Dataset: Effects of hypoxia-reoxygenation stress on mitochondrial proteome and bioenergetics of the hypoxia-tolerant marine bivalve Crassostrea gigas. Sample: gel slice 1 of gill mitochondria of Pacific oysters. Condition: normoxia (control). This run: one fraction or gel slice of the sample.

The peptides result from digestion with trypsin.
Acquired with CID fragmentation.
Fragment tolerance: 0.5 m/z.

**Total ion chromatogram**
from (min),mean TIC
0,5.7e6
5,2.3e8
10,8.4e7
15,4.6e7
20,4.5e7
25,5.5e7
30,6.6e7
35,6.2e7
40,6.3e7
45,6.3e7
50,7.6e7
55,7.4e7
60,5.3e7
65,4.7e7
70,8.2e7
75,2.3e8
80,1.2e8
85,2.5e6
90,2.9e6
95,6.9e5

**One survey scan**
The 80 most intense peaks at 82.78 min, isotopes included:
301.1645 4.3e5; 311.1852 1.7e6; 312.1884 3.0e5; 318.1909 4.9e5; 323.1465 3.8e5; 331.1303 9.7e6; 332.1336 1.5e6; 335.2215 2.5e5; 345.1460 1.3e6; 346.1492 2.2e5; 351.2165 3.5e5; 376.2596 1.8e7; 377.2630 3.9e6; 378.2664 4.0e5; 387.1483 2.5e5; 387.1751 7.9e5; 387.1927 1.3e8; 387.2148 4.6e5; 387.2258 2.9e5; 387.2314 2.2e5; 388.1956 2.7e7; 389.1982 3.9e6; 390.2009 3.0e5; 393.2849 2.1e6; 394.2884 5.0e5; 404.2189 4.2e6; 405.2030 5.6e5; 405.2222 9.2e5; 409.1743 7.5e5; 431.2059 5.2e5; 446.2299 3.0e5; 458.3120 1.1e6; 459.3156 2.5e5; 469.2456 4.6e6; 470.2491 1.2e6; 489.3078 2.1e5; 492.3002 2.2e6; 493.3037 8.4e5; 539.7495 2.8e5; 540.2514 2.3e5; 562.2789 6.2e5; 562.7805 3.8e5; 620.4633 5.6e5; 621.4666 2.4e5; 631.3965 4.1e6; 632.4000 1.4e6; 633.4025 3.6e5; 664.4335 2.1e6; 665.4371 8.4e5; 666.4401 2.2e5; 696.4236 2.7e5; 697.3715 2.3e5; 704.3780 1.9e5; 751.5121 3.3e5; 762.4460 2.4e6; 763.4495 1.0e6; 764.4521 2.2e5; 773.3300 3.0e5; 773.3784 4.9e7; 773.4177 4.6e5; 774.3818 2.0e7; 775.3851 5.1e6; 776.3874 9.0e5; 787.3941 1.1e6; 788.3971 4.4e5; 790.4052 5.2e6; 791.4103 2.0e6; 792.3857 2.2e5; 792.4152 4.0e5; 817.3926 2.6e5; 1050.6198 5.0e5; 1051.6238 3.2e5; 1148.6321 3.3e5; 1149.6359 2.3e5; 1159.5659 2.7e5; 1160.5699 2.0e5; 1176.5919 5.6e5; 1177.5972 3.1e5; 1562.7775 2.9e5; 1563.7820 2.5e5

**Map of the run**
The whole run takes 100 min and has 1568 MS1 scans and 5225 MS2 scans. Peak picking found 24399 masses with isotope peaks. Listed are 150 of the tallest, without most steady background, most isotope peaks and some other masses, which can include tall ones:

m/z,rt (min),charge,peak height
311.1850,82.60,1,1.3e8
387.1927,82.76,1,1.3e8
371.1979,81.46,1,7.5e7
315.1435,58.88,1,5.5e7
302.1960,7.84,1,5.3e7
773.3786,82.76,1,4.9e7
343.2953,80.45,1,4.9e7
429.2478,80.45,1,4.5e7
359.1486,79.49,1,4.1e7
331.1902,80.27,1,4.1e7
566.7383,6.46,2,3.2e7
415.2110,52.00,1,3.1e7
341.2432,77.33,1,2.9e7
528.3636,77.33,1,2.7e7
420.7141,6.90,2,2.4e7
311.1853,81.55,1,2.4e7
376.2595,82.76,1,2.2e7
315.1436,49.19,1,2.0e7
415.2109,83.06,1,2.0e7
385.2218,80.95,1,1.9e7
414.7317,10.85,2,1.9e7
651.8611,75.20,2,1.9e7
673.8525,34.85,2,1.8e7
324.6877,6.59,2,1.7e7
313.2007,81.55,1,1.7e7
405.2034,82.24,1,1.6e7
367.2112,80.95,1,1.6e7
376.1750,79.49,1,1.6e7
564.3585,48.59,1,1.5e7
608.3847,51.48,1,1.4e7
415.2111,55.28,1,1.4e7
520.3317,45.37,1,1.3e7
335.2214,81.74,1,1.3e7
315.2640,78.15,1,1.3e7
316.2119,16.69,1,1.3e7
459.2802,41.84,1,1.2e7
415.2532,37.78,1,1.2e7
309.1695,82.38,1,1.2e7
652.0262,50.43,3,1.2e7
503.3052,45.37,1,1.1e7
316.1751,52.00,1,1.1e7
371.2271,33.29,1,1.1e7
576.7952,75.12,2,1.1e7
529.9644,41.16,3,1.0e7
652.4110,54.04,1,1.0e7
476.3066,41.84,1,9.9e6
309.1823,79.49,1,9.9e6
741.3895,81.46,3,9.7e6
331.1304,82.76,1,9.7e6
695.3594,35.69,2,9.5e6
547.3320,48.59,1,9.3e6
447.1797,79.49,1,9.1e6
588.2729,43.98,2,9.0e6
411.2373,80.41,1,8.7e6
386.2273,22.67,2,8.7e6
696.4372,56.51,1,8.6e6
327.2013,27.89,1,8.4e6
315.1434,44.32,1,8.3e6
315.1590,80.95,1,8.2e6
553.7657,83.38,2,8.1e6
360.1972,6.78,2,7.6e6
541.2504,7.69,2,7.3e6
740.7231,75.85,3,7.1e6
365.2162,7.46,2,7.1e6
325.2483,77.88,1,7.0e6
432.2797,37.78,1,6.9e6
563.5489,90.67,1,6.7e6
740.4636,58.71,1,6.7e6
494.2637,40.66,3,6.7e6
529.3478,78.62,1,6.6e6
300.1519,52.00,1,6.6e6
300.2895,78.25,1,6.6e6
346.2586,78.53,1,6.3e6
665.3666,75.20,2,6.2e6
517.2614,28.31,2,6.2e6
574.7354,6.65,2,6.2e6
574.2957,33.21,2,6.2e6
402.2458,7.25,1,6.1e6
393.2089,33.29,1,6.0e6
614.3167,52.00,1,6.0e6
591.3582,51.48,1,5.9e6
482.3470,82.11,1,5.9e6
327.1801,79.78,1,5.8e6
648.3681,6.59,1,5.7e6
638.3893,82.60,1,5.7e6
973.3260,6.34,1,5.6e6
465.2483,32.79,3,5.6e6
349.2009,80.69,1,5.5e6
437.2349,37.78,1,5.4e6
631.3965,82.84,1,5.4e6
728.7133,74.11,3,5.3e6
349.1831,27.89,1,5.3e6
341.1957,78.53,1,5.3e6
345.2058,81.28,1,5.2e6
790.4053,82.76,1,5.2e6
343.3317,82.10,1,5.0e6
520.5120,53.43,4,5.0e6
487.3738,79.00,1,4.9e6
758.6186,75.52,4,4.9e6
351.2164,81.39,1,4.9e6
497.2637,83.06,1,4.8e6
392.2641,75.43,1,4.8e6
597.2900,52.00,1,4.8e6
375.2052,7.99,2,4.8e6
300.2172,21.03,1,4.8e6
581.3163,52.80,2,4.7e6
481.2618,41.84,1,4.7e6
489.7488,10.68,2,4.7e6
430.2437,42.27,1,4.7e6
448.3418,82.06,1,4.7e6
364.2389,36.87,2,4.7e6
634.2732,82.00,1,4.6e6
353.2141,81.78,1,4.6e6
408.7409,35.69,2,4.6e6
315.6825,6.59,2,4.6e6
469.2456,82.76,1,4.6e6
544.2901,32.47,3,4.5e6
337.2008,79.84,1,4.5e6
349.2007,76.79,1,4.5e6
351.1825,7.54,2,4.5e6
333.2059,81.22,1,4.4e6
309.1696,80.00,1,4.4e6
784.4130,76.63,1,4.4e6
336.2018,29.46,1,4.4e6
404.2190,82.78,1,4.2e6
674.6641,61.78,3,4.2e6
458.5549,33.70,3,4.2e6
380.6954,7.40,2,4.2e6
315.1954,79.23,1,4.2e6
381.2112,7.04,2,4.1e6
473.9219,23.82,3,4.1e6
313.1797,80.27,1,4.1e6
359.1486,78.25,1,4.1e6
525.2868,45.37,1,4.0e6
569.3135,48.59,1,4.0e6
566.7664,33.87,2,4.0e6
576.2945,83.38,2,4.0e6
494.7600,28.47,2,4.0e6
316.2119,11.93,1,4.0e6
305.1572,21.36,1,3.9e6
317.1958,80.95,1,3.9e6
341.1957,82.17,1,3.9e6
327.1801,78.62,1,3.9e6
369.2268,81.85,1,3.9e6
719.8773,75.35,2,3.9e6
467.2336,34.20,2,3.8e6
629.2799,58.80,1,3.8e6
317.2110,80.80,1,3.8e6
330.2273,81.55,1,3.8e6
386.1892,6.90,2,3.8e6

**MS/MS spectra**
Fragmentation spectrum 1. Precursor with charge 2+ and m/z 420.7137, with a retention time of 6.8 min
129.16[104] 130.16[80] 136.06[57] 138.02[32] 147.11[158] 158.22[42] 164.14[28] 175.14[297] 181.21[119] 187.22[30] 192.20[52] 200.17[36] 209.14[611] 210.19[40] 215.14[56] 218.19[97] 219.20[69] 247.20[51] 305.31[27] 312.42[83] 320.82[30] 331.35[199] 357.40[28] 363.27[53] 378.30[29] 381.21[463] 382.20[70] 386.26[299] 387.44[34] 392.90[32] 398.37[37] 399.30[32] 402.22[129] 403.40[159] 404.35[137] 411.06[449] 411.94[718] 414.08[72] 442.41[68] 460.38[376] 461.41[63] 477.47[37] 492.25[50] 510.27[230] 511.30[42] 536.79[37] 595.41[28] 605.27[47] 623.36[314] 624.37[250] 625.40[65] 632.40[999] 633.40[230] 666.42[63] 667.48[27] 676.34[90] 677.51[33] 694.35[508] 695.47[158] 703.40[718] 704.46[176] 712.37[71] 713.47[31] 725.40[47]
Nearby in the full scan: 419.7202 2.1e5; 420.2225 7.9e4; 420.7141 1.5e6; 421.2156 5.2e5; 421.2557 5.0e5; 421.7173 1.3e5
Sequence: HAGDELAK (confidence 99%)
Fragment assignments:
129.16: y1-H2O
147.11: y1
181.21: a2
200.17: y2-H2O
209.14: b2
218.19: y2
312.42: b6++
331.35: y3
363.27: b4-H2O
381.21: b4
382.20: b4 iso1
411.94: precursor-H2O++
442.41: y4-H2O
460.38: y4
461.41: y4 iso1
492.25: b5-H2O
510.27: b5
511.30: b5 iso1
605.27: b6-H2O
623.36: b6
632.40: y6
633.40: y6 iso1
666.42: a7
676.34: b7-H2O
677.51: b7-H2O iso1
694.35: b7
695.47: b7 iso1
703.40: y7
704.46: y7 iso1

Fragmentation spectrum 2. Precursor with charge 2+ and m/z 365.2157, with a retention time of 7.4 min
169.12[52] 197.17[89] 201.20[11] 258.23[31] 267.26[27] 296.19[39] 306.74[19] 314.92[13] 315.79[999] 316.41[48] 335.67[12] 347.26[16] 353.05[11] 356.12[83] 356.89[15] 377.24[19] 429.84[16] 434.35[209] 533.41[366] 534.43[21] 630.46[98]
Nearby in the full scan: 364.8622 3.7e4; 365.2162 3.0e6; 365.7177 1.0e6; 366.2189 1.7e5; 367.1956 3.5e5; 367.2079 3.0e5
Sequence: VPVGTTR (confidence 99%)
Fragment assignments:
169.12: a2
197.17: b2
267.26: y5++
296.19: b3
315.79: y6++
356.12: precursor-H2O++
377.24: y3
434.35: y4
533.41: y5
534.43: y5 iso1
630.46: y6

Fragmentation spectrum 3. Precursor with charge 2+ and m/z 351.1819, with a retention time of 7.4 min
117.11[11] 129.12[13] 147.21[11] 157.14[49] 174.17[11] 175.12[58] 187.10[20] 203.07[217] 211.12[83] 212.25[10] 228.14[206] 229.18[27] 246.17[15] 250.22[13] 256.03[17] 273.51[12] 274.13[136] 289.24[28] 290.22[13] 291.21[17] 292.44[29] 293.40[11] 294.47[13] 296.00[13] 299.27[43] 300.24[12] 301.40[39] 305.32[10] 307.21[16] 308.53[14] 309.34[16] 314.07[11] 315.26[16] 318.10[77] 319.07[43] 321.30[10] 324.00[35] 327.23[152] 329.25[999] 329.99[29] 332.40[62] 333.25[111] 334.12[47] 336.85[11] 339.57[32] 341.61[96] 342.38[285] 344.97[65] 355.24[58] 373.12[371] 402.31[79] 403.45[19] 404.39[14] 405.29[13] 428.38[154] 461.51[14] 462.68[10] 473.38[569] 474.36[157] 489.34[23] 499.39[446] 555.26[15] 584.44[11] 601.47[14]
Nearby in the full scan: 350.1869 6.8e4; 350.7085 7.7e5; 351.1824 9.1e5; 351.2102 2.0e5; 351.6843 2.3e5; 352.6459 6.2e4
Sequence: SDAVPGR (confidence 95%)
Fragment assignments:
157.14: y1-H2O
203.07: b2
274.13: b3
329.25: y3
342.38: precursor-H2O++
355.24: b4-H2O
373.12: b4
428.38: y4
499.39: y5

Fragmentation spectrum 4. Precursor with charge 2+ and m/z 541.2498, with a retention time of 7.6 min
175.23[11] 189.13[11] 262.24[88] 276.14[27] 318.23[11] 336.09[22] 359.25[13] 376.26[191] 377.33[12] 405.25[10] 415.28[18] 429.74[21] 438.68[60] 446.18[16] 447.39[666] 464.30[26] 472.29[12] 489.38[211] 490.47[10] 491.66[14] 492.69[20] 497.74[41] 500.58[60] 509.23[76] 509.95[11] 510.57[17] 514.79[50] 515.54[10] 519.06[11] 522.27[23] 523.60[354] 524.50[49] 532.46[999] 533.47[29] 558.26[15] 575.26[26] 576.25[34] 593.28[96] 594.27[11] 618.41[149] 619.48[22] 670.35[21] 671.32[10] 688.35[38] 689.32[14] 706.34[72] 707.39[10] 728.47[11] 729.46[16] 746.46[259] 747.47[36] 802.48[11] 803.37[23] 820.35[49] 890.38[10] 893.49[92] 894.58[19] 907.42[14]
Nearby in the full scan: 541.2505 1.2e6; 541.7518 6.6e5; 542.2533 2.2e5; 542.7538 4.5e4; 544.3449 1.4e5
Sequence: STM[Oxidation]QELNSR (confidence 99%)
Fragment assignments:
262.24: y2
336.09: b3
376.26: y3
377.33: y3 iso1
447.39: y7++
464.30: b4
489.38: y4
490.47: y4 iso1
497.74: y8++
532.46: precursor-H2O++
575.26: b5-H2O
576.25: b5-NH3
593.28: b5
594.27: b5 iso1
618.41: y5
619.48: y5 iso1
688.35: b6-H2O
706.34: b6
707.39: b6 iso1
746.46: y6
747.47: y6 iso1
803.37: b7-NH3
820.35: b7
893.49: y7
894.58: y7 iso1

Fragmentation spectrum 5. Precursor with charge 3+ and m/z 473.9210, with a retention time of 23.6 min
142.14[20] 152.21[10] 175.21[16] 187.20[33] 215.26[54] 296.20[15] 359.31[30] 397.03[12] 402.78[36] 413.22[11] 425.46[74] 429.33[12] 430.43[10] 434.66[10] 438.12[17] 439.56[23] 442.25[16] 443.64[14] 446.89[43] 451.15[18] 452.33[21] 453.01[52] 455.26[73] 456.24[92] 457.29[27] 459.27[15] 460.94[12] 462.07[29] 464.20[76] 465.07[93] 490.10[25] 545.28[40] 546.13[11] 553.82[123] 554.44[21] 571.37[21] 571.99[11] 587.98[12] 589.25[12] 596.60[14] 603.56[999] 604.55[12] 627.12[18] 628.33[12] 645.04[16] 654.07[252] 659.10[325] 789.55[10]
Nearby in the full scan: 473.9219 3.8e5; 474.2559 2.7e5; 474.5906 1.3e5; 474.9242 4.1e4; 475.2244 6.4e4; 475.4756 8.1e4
Sequence: LTVQEGGM[Oxidation]KELAK (confidence 99%)
Fragment assignments:
187.20: a2
215.26: b2
359.31: y6-H2O++
402.78: y11+++
425.46: y8++
490.10: y9++
553.82: y10++
603.56: y11++
654.07: y12++

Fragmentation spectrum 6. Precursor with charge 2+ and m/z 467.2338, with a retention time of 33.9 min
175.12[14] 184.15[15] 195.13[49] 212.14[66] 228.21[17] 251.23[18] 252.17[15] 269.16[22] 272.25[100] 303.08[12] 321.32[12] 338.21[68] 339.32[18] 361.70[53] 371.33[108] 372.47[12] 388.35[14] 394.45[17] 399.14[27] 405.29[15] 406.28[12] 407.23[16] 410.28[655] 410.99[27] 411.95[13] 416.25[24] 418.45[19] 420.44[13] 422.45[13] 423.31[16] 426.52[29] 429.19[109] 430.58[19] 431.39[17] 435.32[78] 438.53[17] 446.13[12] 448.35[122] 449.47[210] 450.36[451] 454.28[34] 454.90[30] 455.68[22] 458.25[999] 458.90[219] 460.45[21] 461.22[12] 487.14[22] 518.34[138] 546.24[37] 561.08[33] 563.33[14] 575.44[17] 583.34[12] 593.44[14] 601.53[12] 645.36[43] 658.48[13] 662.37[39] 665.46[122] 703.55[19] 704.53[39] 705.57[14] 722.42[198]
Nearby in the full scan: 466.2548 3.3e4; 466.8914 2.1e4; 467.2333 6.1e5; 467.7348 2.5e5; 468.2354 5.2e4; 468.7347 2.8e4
Sequence: NPGFM[Oxidation]VPR (confidence 99%)
Fragment assignments:
195.13: b2-NH3
212.14: b2
269.16: b3
272.25: y2
371.33: y3
372.47: y3 iso1
399.14: b4-NH3
410.28: y7++
416.25: b4
458.25: precursor-H2O++
518.34: y4
546.24: b5-NH3
645.36: b6-NH3
662.37: b6
665.46: y5
722.42: y6

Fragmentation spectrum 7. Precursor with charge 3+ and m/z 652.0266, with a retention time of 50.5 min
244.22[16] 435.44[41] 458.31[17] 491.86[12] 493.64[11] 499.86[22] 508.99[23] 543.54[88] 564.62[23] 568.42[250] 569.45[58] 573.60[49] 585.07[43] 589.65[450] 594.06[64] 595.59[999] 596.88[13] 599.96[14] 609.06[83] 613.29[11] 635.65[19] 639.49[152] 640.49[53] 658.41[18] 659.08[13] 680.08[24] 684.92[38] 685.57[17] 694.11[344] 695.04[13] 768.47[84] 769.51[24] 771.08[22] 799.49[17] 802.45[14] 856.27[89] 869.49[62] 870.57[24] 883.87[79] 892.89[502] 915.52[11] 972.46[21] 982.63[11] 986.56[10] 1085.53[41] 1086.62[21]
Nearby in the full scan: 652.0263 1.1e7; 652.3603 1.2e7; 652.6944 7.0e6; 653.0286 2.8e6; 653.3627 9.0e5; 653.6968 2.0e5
Sequence: VAPEEHPVLLTEAPLNPK (confidence 90%)
Fragment assignments:
244.22: y2
435.44: y8++
543.54: b10++
568.42: y5
569.45: y5 iso1
585.07: b11-H2O++
594.06: b11++
595.59: y16+++
639.49: y6
640.49: y6 iso1
684.92: b13-H2O++
694.11: b13++
768.47: y7
769.51: y7 iso1
856.27: b16++
869.49: y8
870.57: y8 iso1
892.89: y16++
972.46: b9
982.63: y9
1085.53: b10
1086.62: b10 iso1

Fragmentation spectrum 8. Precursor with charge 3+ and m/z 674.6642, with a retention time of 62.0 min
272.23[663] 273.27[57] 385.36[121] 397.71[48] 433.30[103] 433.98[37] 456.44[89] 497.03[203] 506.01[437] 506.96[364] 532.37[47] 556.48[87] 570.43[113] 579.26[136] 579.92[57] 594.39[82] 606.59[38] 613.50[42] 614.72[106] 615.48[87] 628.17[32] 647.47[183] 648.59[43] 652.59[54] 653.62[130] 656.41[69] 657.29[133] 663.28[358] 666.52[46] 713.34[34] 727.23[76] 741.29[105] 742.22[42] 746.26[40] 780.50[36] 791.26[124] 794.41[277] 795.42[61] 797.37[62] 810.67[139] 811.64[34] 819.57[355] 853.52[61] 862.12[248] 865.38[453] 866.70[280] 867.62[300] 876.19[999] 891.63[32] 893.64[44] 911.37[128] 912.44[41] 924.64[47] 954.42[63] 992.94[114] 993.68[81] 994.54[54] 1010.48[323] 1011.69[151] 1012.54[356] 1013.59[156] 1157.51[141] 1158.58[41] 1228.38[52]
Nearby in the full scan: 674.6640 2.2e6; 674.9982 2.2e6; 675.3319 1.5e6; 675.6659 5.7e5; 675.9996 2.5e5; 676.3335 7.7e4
Sequence: QLAEQNLNVFAM[Oxidation]DM[Oxidation]IPR (confidence 99%)
Fragment assignments:
272.23: y2
385.36: y3
397.71: y6++
433.30: y7++
456.44: b8++
497.03: b9-H2O++
506.01: b9++
532.37: y4
556.48: y9++
570.43: b5
579.26: b10++
613.50: y10++
614.72: b11++
647.47: y5
648.59: y5 iso1
656.41: a6
727.23: y12++
780.50: b7-NH3
791.26: y13++
794.41: y6
795.42: y6 iso1
797.37: b7
810.67: b14-H2O++
819.57: b14++
865.38: y7
876.19: b15++
911.37: b8
912.44: b8 iso1
924.64: b16++
1010.48: b9
1012.54: y8
1013.59: y8 iso1
1157.51: b10
1158.58: b10 iso1

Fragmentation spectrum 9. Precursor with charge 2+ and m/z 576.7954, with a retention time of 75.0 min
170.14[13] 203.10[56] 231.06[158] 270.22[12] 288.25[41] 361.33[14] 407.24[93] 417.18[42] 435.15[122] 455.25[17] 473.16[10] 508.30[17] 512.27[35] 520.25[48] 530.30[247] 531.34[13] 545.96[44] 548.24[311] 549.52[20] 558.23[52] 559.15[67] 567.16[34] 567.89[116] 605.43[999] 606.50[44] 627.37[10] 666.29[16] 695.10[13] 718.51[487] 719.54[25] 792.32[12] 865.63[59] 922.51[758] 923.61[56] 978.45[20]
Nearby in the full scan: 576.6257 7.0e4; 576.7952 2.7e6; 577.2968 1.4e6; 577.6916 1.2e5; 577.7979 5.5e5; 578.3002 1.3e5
Sequence: TEGFLPFWR (confidence 99%)
Fragment assignments:
203.10: a2
231.06: b2
288.25: b3
407.24: a4
417.18: b4-H2O
435.15: b4
508.30: y3
520.25: a5
530.30: b5-H2O
531.34: b5-H2O iso1
548.24: b5
567.89: precursor-H2O++
605.43: y4
606.50: y4 iso1
627.37: b6-H2O
718.51: y5
719.54: y5 iso1
865.63: y6
922.51: y7
923.61: y7 iso1
978.45: b8

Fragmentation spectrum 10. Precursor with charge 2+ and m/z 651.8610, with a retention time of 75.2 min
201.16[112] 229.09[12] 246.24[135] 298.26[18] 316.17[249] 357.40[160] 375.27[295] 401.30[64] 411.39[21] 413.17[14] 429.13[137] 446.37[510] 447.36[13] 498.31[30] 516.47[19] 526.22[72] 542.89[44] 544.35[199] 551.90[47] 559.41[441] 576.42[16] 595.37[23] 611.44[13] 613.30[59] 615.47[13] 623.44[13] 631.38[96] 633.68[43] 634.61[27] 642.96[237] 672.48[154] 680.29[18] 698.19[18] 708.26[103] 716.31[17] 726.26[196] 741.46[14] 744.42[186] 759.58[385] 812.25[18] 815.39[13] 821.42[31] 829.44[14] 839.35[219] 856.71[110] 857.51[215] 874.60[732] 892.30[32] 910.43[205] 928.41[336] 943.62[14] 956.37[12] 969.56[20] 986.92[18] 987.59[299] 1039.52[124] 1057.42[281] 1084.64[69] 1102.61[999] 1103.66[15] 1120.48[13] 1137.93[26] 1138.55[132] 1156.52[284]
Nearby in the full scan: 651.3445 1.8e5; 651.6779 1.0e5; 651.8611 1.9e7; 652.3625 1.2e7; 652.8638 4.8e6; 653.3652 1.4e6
Sequence: SLDLDSIIAEVK (confidence 99%)
Fragment assignments:
201.16: b2
246.24: y2
316.17: b3
375.27: y3
401.30: a4
411.39: b4-H2O
446.37: y4
447.36: y4 iso1
526.22: b5-H2O
542.89: y10-H2O++
544.35: b5
551.90: y10++
559.41: y5
613.30: b6-H2O
631.38: b6
642.96: precursor-H2O++
672.48: y6
744.42: b7
759.58: y7
857.51: b8
874.60: y8
928.41: b9
987.59: y9
1039.52: b10-H2O
1084.64: y10-H2O
1102.61: y10
1103.66: y10 iso1
1138.55: b11-H2O
1156.52: b11

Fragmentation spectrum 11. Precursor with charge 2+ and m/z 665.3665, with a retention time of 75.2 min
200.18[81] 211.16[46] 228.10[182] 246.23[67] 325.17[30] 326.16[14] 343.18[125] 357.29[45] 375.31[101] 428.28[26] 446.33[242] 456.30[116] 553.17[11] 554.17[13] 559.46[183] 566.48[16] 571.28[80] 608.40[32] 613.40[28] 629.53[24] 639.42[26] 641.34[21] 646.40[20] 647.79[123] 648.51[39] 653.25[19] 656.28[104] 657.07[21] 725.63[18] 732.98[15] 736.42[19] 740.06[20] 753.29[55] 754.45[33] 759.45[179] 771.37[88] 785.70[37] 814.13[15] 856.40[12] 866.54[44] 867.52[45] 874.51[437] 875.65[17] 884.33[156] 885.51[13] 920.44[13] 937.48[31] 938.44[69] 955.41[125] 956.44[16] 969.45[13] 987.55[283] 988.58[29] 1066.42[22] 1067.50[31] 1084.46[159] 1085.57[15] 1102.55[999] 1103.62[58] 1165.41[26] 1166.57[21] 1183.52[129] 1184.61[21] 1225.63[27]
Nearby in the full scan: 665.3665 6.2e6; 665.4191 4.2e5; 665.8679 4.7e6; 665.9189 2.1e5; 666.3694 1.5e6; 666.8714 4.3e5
Sequence: NLDLDSIIAEVK (confidence 99%)
Fragment assignments:
200.18: a2
211.16: b2-NH3
228.10: b2
246.23: y2
325.17: b3-H2O
343.18: b3
357.29: y3-H2O
375.31: y3
446.33: y4
456.30: b4
559.46: y5
571.28: b5
608.40: y11++
641.34: b6-NH3
656.28: precursor-H2O++
753.29: b7-H2O
759.45: y7
771.37: b7
866.54: b8-H2O
867.52: b8-NH3
874.51: y8
875.65: y8 iso1
884.33: b8
885.51: b8 iso1
937.48: b9-H2O
938.44: b9-NH3
955.41: b9
956.44: b9 iso1
987.55: y9
988.58: y9 iso1
1066.42: b10-H2O
1067.50: b10-NH3
1084.46: b10
1102.55: y10
1103.62: y10 iso1
1183.52: b11
1184.61: b11 iso1

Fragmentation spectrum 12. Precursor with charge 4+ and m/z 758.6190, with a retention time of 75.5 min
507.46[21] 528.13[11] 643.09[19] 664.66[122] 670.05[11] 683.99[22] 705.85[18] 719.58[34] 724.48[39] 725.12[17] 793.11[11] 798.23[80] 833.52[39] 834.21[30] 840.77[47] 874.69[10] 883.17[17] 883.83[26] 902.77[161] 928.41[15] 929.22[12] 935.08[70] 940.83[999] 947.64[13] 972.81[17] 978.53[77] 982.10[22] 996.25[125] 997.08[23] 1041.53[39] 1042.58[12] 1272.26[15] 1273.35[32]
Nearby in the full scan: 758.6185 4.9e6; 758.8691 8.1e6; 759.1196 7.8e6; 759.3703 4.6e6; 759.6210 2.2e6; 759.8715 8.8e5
Sequence: VLNGEYDHIPEVAFYMVGHIEEVDQK (confidence 99%)
Fragment assignments:
664.66: y17+++
683.99: b12++
719.58: b13++
724.48: y12++
798.23: y13++
833.52: y14++
902.77: y23+++
940.83: y24+++
996.25: y17++
1041.53: b9
1042.58: b9 iso1

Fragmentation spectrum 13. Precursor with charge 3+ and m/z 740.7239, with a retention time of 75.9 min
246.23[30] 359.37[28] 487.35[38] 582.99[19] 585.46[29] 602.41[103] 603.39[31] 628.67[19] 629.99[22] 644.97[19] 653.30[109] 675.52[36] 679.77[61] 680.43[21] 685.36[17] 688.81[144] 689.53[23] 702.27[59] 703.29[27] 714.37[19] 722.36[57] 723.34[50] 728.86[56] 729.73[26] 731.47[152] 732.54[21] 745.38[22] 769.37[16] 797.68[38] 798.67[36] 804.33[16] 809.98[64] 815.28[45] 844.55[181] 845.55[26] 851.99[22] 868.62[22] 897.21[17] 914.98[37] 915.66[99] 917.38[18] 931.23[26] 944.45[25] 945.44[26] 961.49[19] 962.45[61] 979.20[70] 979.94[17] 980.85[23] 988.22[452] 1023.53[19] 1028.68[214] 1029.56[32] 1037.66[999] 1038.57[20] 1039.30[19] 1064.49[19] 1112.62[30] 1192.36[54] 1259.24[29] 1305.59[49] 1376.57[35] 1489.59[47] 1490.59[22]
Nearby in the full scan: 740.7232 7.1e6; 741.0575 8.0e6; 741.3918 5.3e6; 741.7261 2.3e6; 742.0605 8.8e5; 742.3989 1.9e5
Sequence: WNTSNVLFTEIAIEDQLVK (confidence 99%)
Fragment assignments:
246.23: y2
359.37: y3
487.35: y4
602.41: y5
629.99: y11++
653.30: b11++
688.81: b12++
702.27: b6
731.47: y6
732.54: y6 iso1
745.38: b13++
815.28: b7
844.55: y7
845.55: y7 iso1
915.66: y8
944.45: b8-H2O
945.44: b8-NH3
962.45: b8
988.22: b17++
1028.68: y9
1029.56: y9 iso1
1037.66: b18++
1305.59: b11
1376.57: b12
1489.59: b13
1490.59: b13 iso1

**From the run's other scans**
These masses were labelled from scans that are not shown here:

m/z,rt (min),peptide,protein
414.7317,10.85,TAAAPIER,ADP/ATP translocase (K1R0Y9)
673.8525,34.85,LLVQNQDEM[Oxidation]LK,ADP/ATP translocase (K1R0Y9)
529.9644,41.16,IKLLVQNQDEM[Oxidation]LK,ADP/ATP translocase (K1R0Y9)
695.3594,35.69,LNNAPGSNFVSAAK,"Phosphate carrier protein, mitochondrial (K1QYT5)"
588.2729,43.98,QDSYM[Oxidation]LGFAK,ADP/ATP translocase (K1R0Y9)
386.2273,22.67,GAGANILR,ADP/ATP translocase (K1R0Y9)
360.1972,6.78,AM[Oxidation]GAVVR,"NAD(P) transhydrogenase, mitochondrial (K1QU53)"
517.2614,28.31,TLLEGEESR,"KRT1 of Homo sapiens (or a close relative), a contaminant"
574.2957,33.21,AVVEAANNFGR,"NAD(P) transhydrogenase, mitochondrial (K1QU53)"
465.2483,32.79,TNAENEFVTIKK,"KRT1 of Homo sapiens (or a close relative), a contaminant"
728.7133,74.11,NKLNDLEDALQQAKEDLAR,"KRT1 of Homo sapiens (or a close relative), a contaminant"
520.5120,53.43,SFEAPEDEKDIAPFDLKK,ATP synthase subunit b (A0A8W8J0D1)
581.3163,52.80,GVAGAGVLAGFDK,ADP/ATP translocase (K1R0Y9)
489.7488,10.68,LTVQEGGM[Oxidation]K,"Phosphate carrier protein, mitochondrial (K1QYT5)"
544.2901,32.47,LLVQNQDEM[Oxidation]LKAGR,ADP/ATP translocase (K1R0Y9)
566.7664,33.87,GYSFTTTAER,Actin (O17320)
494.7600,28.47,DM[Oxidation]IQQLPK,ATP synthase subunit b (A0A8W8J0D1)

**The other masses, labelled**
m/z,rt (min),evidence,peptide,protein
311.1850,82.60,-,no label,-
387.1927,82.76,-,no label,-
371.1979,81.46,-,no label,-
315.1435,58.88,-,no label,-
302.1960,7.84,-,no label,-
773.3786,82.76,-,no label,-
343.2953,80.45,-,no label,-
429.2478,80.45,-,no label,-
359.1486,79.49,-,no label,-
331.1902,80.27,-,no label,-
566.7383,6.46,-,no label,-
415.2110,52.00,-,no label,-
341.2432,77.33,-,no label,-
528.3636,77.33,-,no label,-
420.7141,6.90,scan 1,HAGDELAK,COX1
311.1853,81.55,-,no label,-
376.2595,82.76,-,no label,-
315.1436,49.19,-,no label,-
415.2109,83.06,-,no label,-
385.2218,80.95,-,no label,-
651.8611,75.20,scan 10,SLDLDSIIAEVK,"KRT1 of Homo sapiens (or a close relative), a contaminant"
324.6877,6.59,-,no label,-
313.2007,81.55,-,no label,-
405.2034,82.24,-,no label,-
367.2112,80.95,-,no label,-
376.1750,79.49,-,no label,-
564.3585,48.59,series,"probably an ethoxylated polymer, one of a series 44.026 Da apart in neutral mass",-
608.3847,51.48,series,"probably an ethoxylated polymer, one of a series 44.026 Da apart in neutral mass",-
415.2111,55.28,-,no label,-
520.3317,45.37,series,"probably an ethoxylated polymer, one of a series 44.026 Da apart in neutral mass",-
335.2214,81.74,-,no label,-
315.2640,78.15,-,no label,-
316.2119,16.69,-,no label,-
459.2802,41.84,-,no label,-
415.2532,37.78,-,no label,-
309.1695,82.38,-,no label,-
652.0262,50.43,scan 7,VAPEEHPVLLTEAPLNPK,Actin (O17320)
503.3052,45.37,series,"probably an ethoxylated polymer, one of a series 44.026 Da apart in neutral mass",-
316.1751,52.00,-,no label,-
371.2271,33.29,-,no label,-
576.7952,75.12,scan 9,TEGFLPFWR,ADP/ATP translocase (K1R0Y9)
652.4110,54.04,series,"probably an ethoxylated polymer, one of a series 44.026 Da apart in neutral mass",-
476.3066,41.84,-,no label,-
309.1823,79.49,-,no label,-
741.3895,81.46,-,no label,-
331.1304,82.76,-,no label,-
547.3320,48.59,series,"probably an ethoxylated polymer, one of a series 44.026 Da apart in neutral mass",-
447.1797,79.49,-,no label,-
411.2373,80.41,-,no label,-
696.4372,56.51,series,"probably an ethoxylated polymer, one of a series 44.026 Da apart in neutral mass",-
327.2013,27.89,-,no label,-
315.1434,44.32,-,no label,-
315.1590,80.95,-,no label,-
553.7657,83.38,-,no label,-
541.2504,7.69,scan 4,STM[Oxidation]QELNSR,"KRT9 of Homo sapiens (or a close relative), a contaminant"
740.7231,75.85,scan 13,WNTSNVLFTEIAIEDQLVK,Voltage-dependent anion-selective channel protein 2 (K1QXY2)
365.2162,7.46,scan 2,VPVGTTR,ATP synthase subunit b (A0A8W8J0D1)
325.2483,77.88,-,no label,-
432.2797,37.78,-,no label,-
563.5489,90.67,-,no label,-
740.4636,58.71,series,"probably an ethoxylated polymer, one of a series 44.026 Da apart in neutral mass",-
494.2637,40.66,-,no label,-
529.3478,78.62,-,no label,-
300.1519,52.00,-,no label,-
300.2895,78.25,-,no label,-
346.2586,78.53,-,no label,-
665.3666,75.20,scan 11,NLDLDSIIAEVK,"KRT2 of Homo sapiens (or a close relative), a contaminant"
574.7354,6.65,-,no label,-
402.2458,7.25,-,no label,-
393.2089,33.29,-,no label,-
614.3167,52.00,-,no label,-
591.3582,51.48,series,"probably an ethoxylated polymer, one of a series 44.026 Da apart in neutral mass",-
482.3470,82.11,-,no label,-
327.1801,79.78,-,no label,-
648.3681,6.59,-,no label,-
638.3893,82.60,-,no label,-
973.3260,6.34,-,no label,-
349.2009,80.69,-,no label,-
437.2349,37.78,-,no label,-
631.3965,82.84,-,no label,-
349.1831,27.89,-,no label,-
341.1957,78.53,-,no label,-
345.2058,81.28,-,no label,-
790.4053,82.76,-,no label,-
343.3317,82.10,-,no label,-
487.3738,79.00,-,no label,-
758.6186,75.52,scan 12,VLNGEYDHIPEVAFYMVGHIEEVDQK,ATP synthase subunit beta (A0A8W8M9U1)
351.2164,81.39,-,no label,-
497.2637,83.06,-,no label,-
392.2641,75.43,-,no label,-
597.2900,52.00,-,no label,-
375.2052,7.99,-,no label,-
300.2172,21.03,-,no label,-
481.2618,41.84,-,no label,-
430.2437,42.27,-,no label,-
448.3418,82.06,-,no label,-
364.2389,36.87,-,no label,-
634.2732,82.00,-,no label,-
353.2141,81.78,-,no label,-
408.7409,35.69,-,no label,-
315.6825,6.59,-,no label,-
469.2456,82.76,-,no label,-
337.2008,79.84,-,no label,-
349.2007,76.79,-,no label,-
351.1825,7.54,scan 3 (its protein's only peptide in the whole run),SDAVPGR,COX2 (rests on one peptide)
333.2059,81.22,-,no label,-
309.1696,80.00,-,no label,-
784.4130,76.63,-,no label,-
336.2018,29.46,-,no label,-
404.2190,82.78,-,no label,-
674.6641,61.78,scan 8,QLAEQNLNVFAM[Oxidation]DM[Oxidation]IPR,"NAD(P) transhydrogenase, mitochondrial (K1QU53)"
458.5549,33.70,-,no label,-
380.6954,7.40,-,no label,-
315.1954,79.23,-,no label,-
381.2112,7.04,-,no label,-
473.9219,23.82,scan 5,LTVQEGGM[Oxidation]KELAK,"Phosphate carrier protein, mitochondrial (K1QYT5)"
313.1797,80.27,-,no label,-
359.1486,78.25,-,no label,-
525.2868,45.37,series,"probably an ethoxylated polymer, one of a series 44.026 Da apart in neutral mass",-
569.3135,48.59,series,"probably an ethoxylated polymer, one of a series 44.026 Da apart in neutral mass",-
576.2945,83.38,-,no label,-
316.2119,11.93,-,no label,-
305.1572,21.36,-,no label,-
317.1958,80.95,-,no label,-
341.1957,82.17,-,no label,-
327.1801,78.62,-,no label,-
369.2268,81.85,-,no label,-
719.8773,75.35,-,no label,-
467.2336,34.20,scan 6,NPGFM[Oxidation]VPR,Uncharacterized protein (A0A8W8IAP3)
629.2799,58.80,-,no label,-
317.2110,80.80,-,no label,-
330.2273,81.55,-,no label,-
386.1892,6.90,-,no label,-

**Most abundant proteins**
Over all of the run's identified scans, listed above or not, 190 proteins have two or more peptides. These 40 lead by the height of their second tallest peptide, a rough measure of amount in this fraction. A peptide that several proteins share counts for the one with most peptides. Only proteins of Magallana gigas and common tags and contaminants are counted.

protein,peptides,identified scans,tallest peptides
"ADP/ATP translocase (CGI_10025401, K1R0Y9, Magallana gigas)",17,41,1.9e7 1.8e7 1.1e7
"Keratin, type II cytoskeletal 1 (KRT1, P04264, Homo sapiens), a common contaminant",42,70,1.9e7 8.8e6 6.2e6
"NAD(P) transhydrogenase, mitochondrial (CGI_10012611, K1QU53, Magallana gigas)",35,86,7.6e6 6.5e6 6.2e6
"Keratin, type I cytoskeletal 9 (KRT9, P35527, Homo sapiens), a common contaminant",28,54,7.3e6 6.2e6 3.6e6
"Actin (O17320, Magallana gigas)",28,59,1.2e7 5.0e6 4.0e6
"ATP synthase subunit b (A0A8W8J0D1, Magallana gigas)",19,40,7.1e6 5.0e6 4.0e6
"Phosphate carrier protein, mitochondrial (CGI_10012871, K1QYT5, Magallana gigas)",12,25,9.5e6 4.7e6 4.1e6
"Voltage-dependent anion-selective channel protein 2 (CGI_10008722, K1QXY2, Magallana gigas)",13,26,7.1e6 3.4e6 1.7e6
"Sodium/potassium-transporting ATPase subunit alpha (CGI_10005591, K1R0L4, Magallana gigas)",40,64,3.0e6 2.9e6 2.9e6
"Keratin, type I cytoskeletal 10 (KRT10, P13645, Homo sapiens), a common contaminant",19,30,2.7e6 2.6e6 2.2e6
"ATP synthase subunit beta (A0A8W8M9U1, Magallana gigas)",20,40,5.2e6 2.2e6 2.1e6
"aldehyde dehydrogenase (NAD(+)) (CGI_10012671, K1QNT7, Magallana gigas)",18,30,3.6e6 2.1e6 2.0e6
"Tubulin alpha chain (A0A8W8IMA0, Magallana gigas)",13,28,2.3e6 2.1e6 1.1e6
"Keratin, type II cytoskeletal 2 epidermal (KRT2, P35908, Homo sapiens), a common contaminant",19,23,6.2e6 2.0e6 1.8e6
"Tubulin beta chain (CGI_10012330, K1R7V7, Magallana gigas)",16,27,2.9e6 1.9e6 1.5e6
"ATP synthase subunit alpha (CGI_10024501, K1R6Z7, Magallana gigas)",20,26,2.2e6 1.8e6 1.7e6
"Microsomal glutathione S-transferase 1 (A0A8W8LAE1, Magallana gigas)",6,9,1.8e6 1.8e6 6.7e5
"Cytochrome c oxidase subunit 1 (COX1, A0A0G2R554, Magallana gigas)",2,7,2.4e7 1.8e6
"Isocitrate dehydrogenase [NADP] (A0A8W8N8J8, Magallana gigas)",19,34,1.8e6 1.6e6 1.0e6
"NAD(P)H oxidase (H2O2-forming) (A0A8W8MSM9, Magallana gigas)",26,35,1.7e6 1.5e6 1.3e6
"Fibropellin-1 (A0A8W8JHD7, Magallana gigas)",25,34,1.8e6 1.5e6 1.3e6
"Sushi, von Willebrand factor type A, EGF and pentraxin domain-containing protein 1 (A0A8W8JQB4, Magallana gigas)",11,17,1.7e6 1.5e6 1.4e6
"Saccharopine dehydrogenase (NAD(+), L-glutamate-forming) (A0A8W8LL21, Magallana gigas)",20,23,1.3e6 1.1e6 5.2e5
"Filamin-C (CGI_10003521, K1PW06, Magallana gigas)",51,63,1.9e6 1.0e6 7.9e5
"Collagen alpha-3(VI) chain (A0A8W8KTL2, Magallana gigas)",7,9,2.0e6 1.0e6 3.2e5
"Succinate-semialdehyde dehydrogenase, mitochondrial (CGI_10008392, K1PV02, Magallana gigas)",11,13,1.1e6 9.6e5 8.5e5
"Trifunctional enzyme subunit alpha, mitochondrial (CGI_10023439, K1QSX8, Magallana gigas)",19,24,1.0e6 9.5e5 8.5e5
"Polyubiquitin (Q75W47, Magallana gigas)",5,12,1.6e6 9.4e5 3.8e5
"Protocadherin Fat 4 (CGI_10011029, K1QB61, Magallana gigas)",60,70,1.0e6 9.0e5 8.9e5
"Calcium-transporting ATPase (CGI_10022016, K1QA13, Magallana gigas)",17,22,1.2e6 8.9e5 8.4e5
"Mechanosensory protein 2 (CGI_10014243, K1Q525, Magallana gigas)",10,10,9.0e5 8.8e5 7.1e5
"Calcium-transporting ATPase (A0A8W8LZZ6, Magallana gigas)",25,34,1.2e6 8.7e5 8.1e5
"protein-tyrosine-phosphatase (A0A8W8J8L1, Magallana gigas)",8,9,1.2e6 8.7e5 4.5e5
"Cadherin domain-containing protein (A0A8W8I323, Magallana gigas)",18,22,8.5e5 8.5e5 5.1e5
"ABC-type glutathione-S-conjugate transporter (A0A8W8KS48, Magallana gigas)",12,14,1.5e6 8.4e5 6.0e5
"Malate dehydrogenase, mitochondrial (CGI_10015004, K1R4Z3, Magallana gigas)",6,6,2.7e6 8.4e5 4.5e5
"Aconitate hydratase, mitochondrial (A0A8W8JSN8, Magallana gigas)",21,23,2.5e6 7.9e5 7.7e5
"Aminopeptidase N (A0A8W8MFB7, Magallana gigas)",35,40,1.4e6 7.6e5 5.2e5
"Citrate synthase (A0A8W8MUL8, Magallana gigas)",8,10,1.3e6 7.4e5 6.3e5
"aldehyde dehydrogenase (NAD(+)) (CGI_10015523, K1RNB6, Magallana gigas)",13,14,1.0e6 7.0e5 6.4e5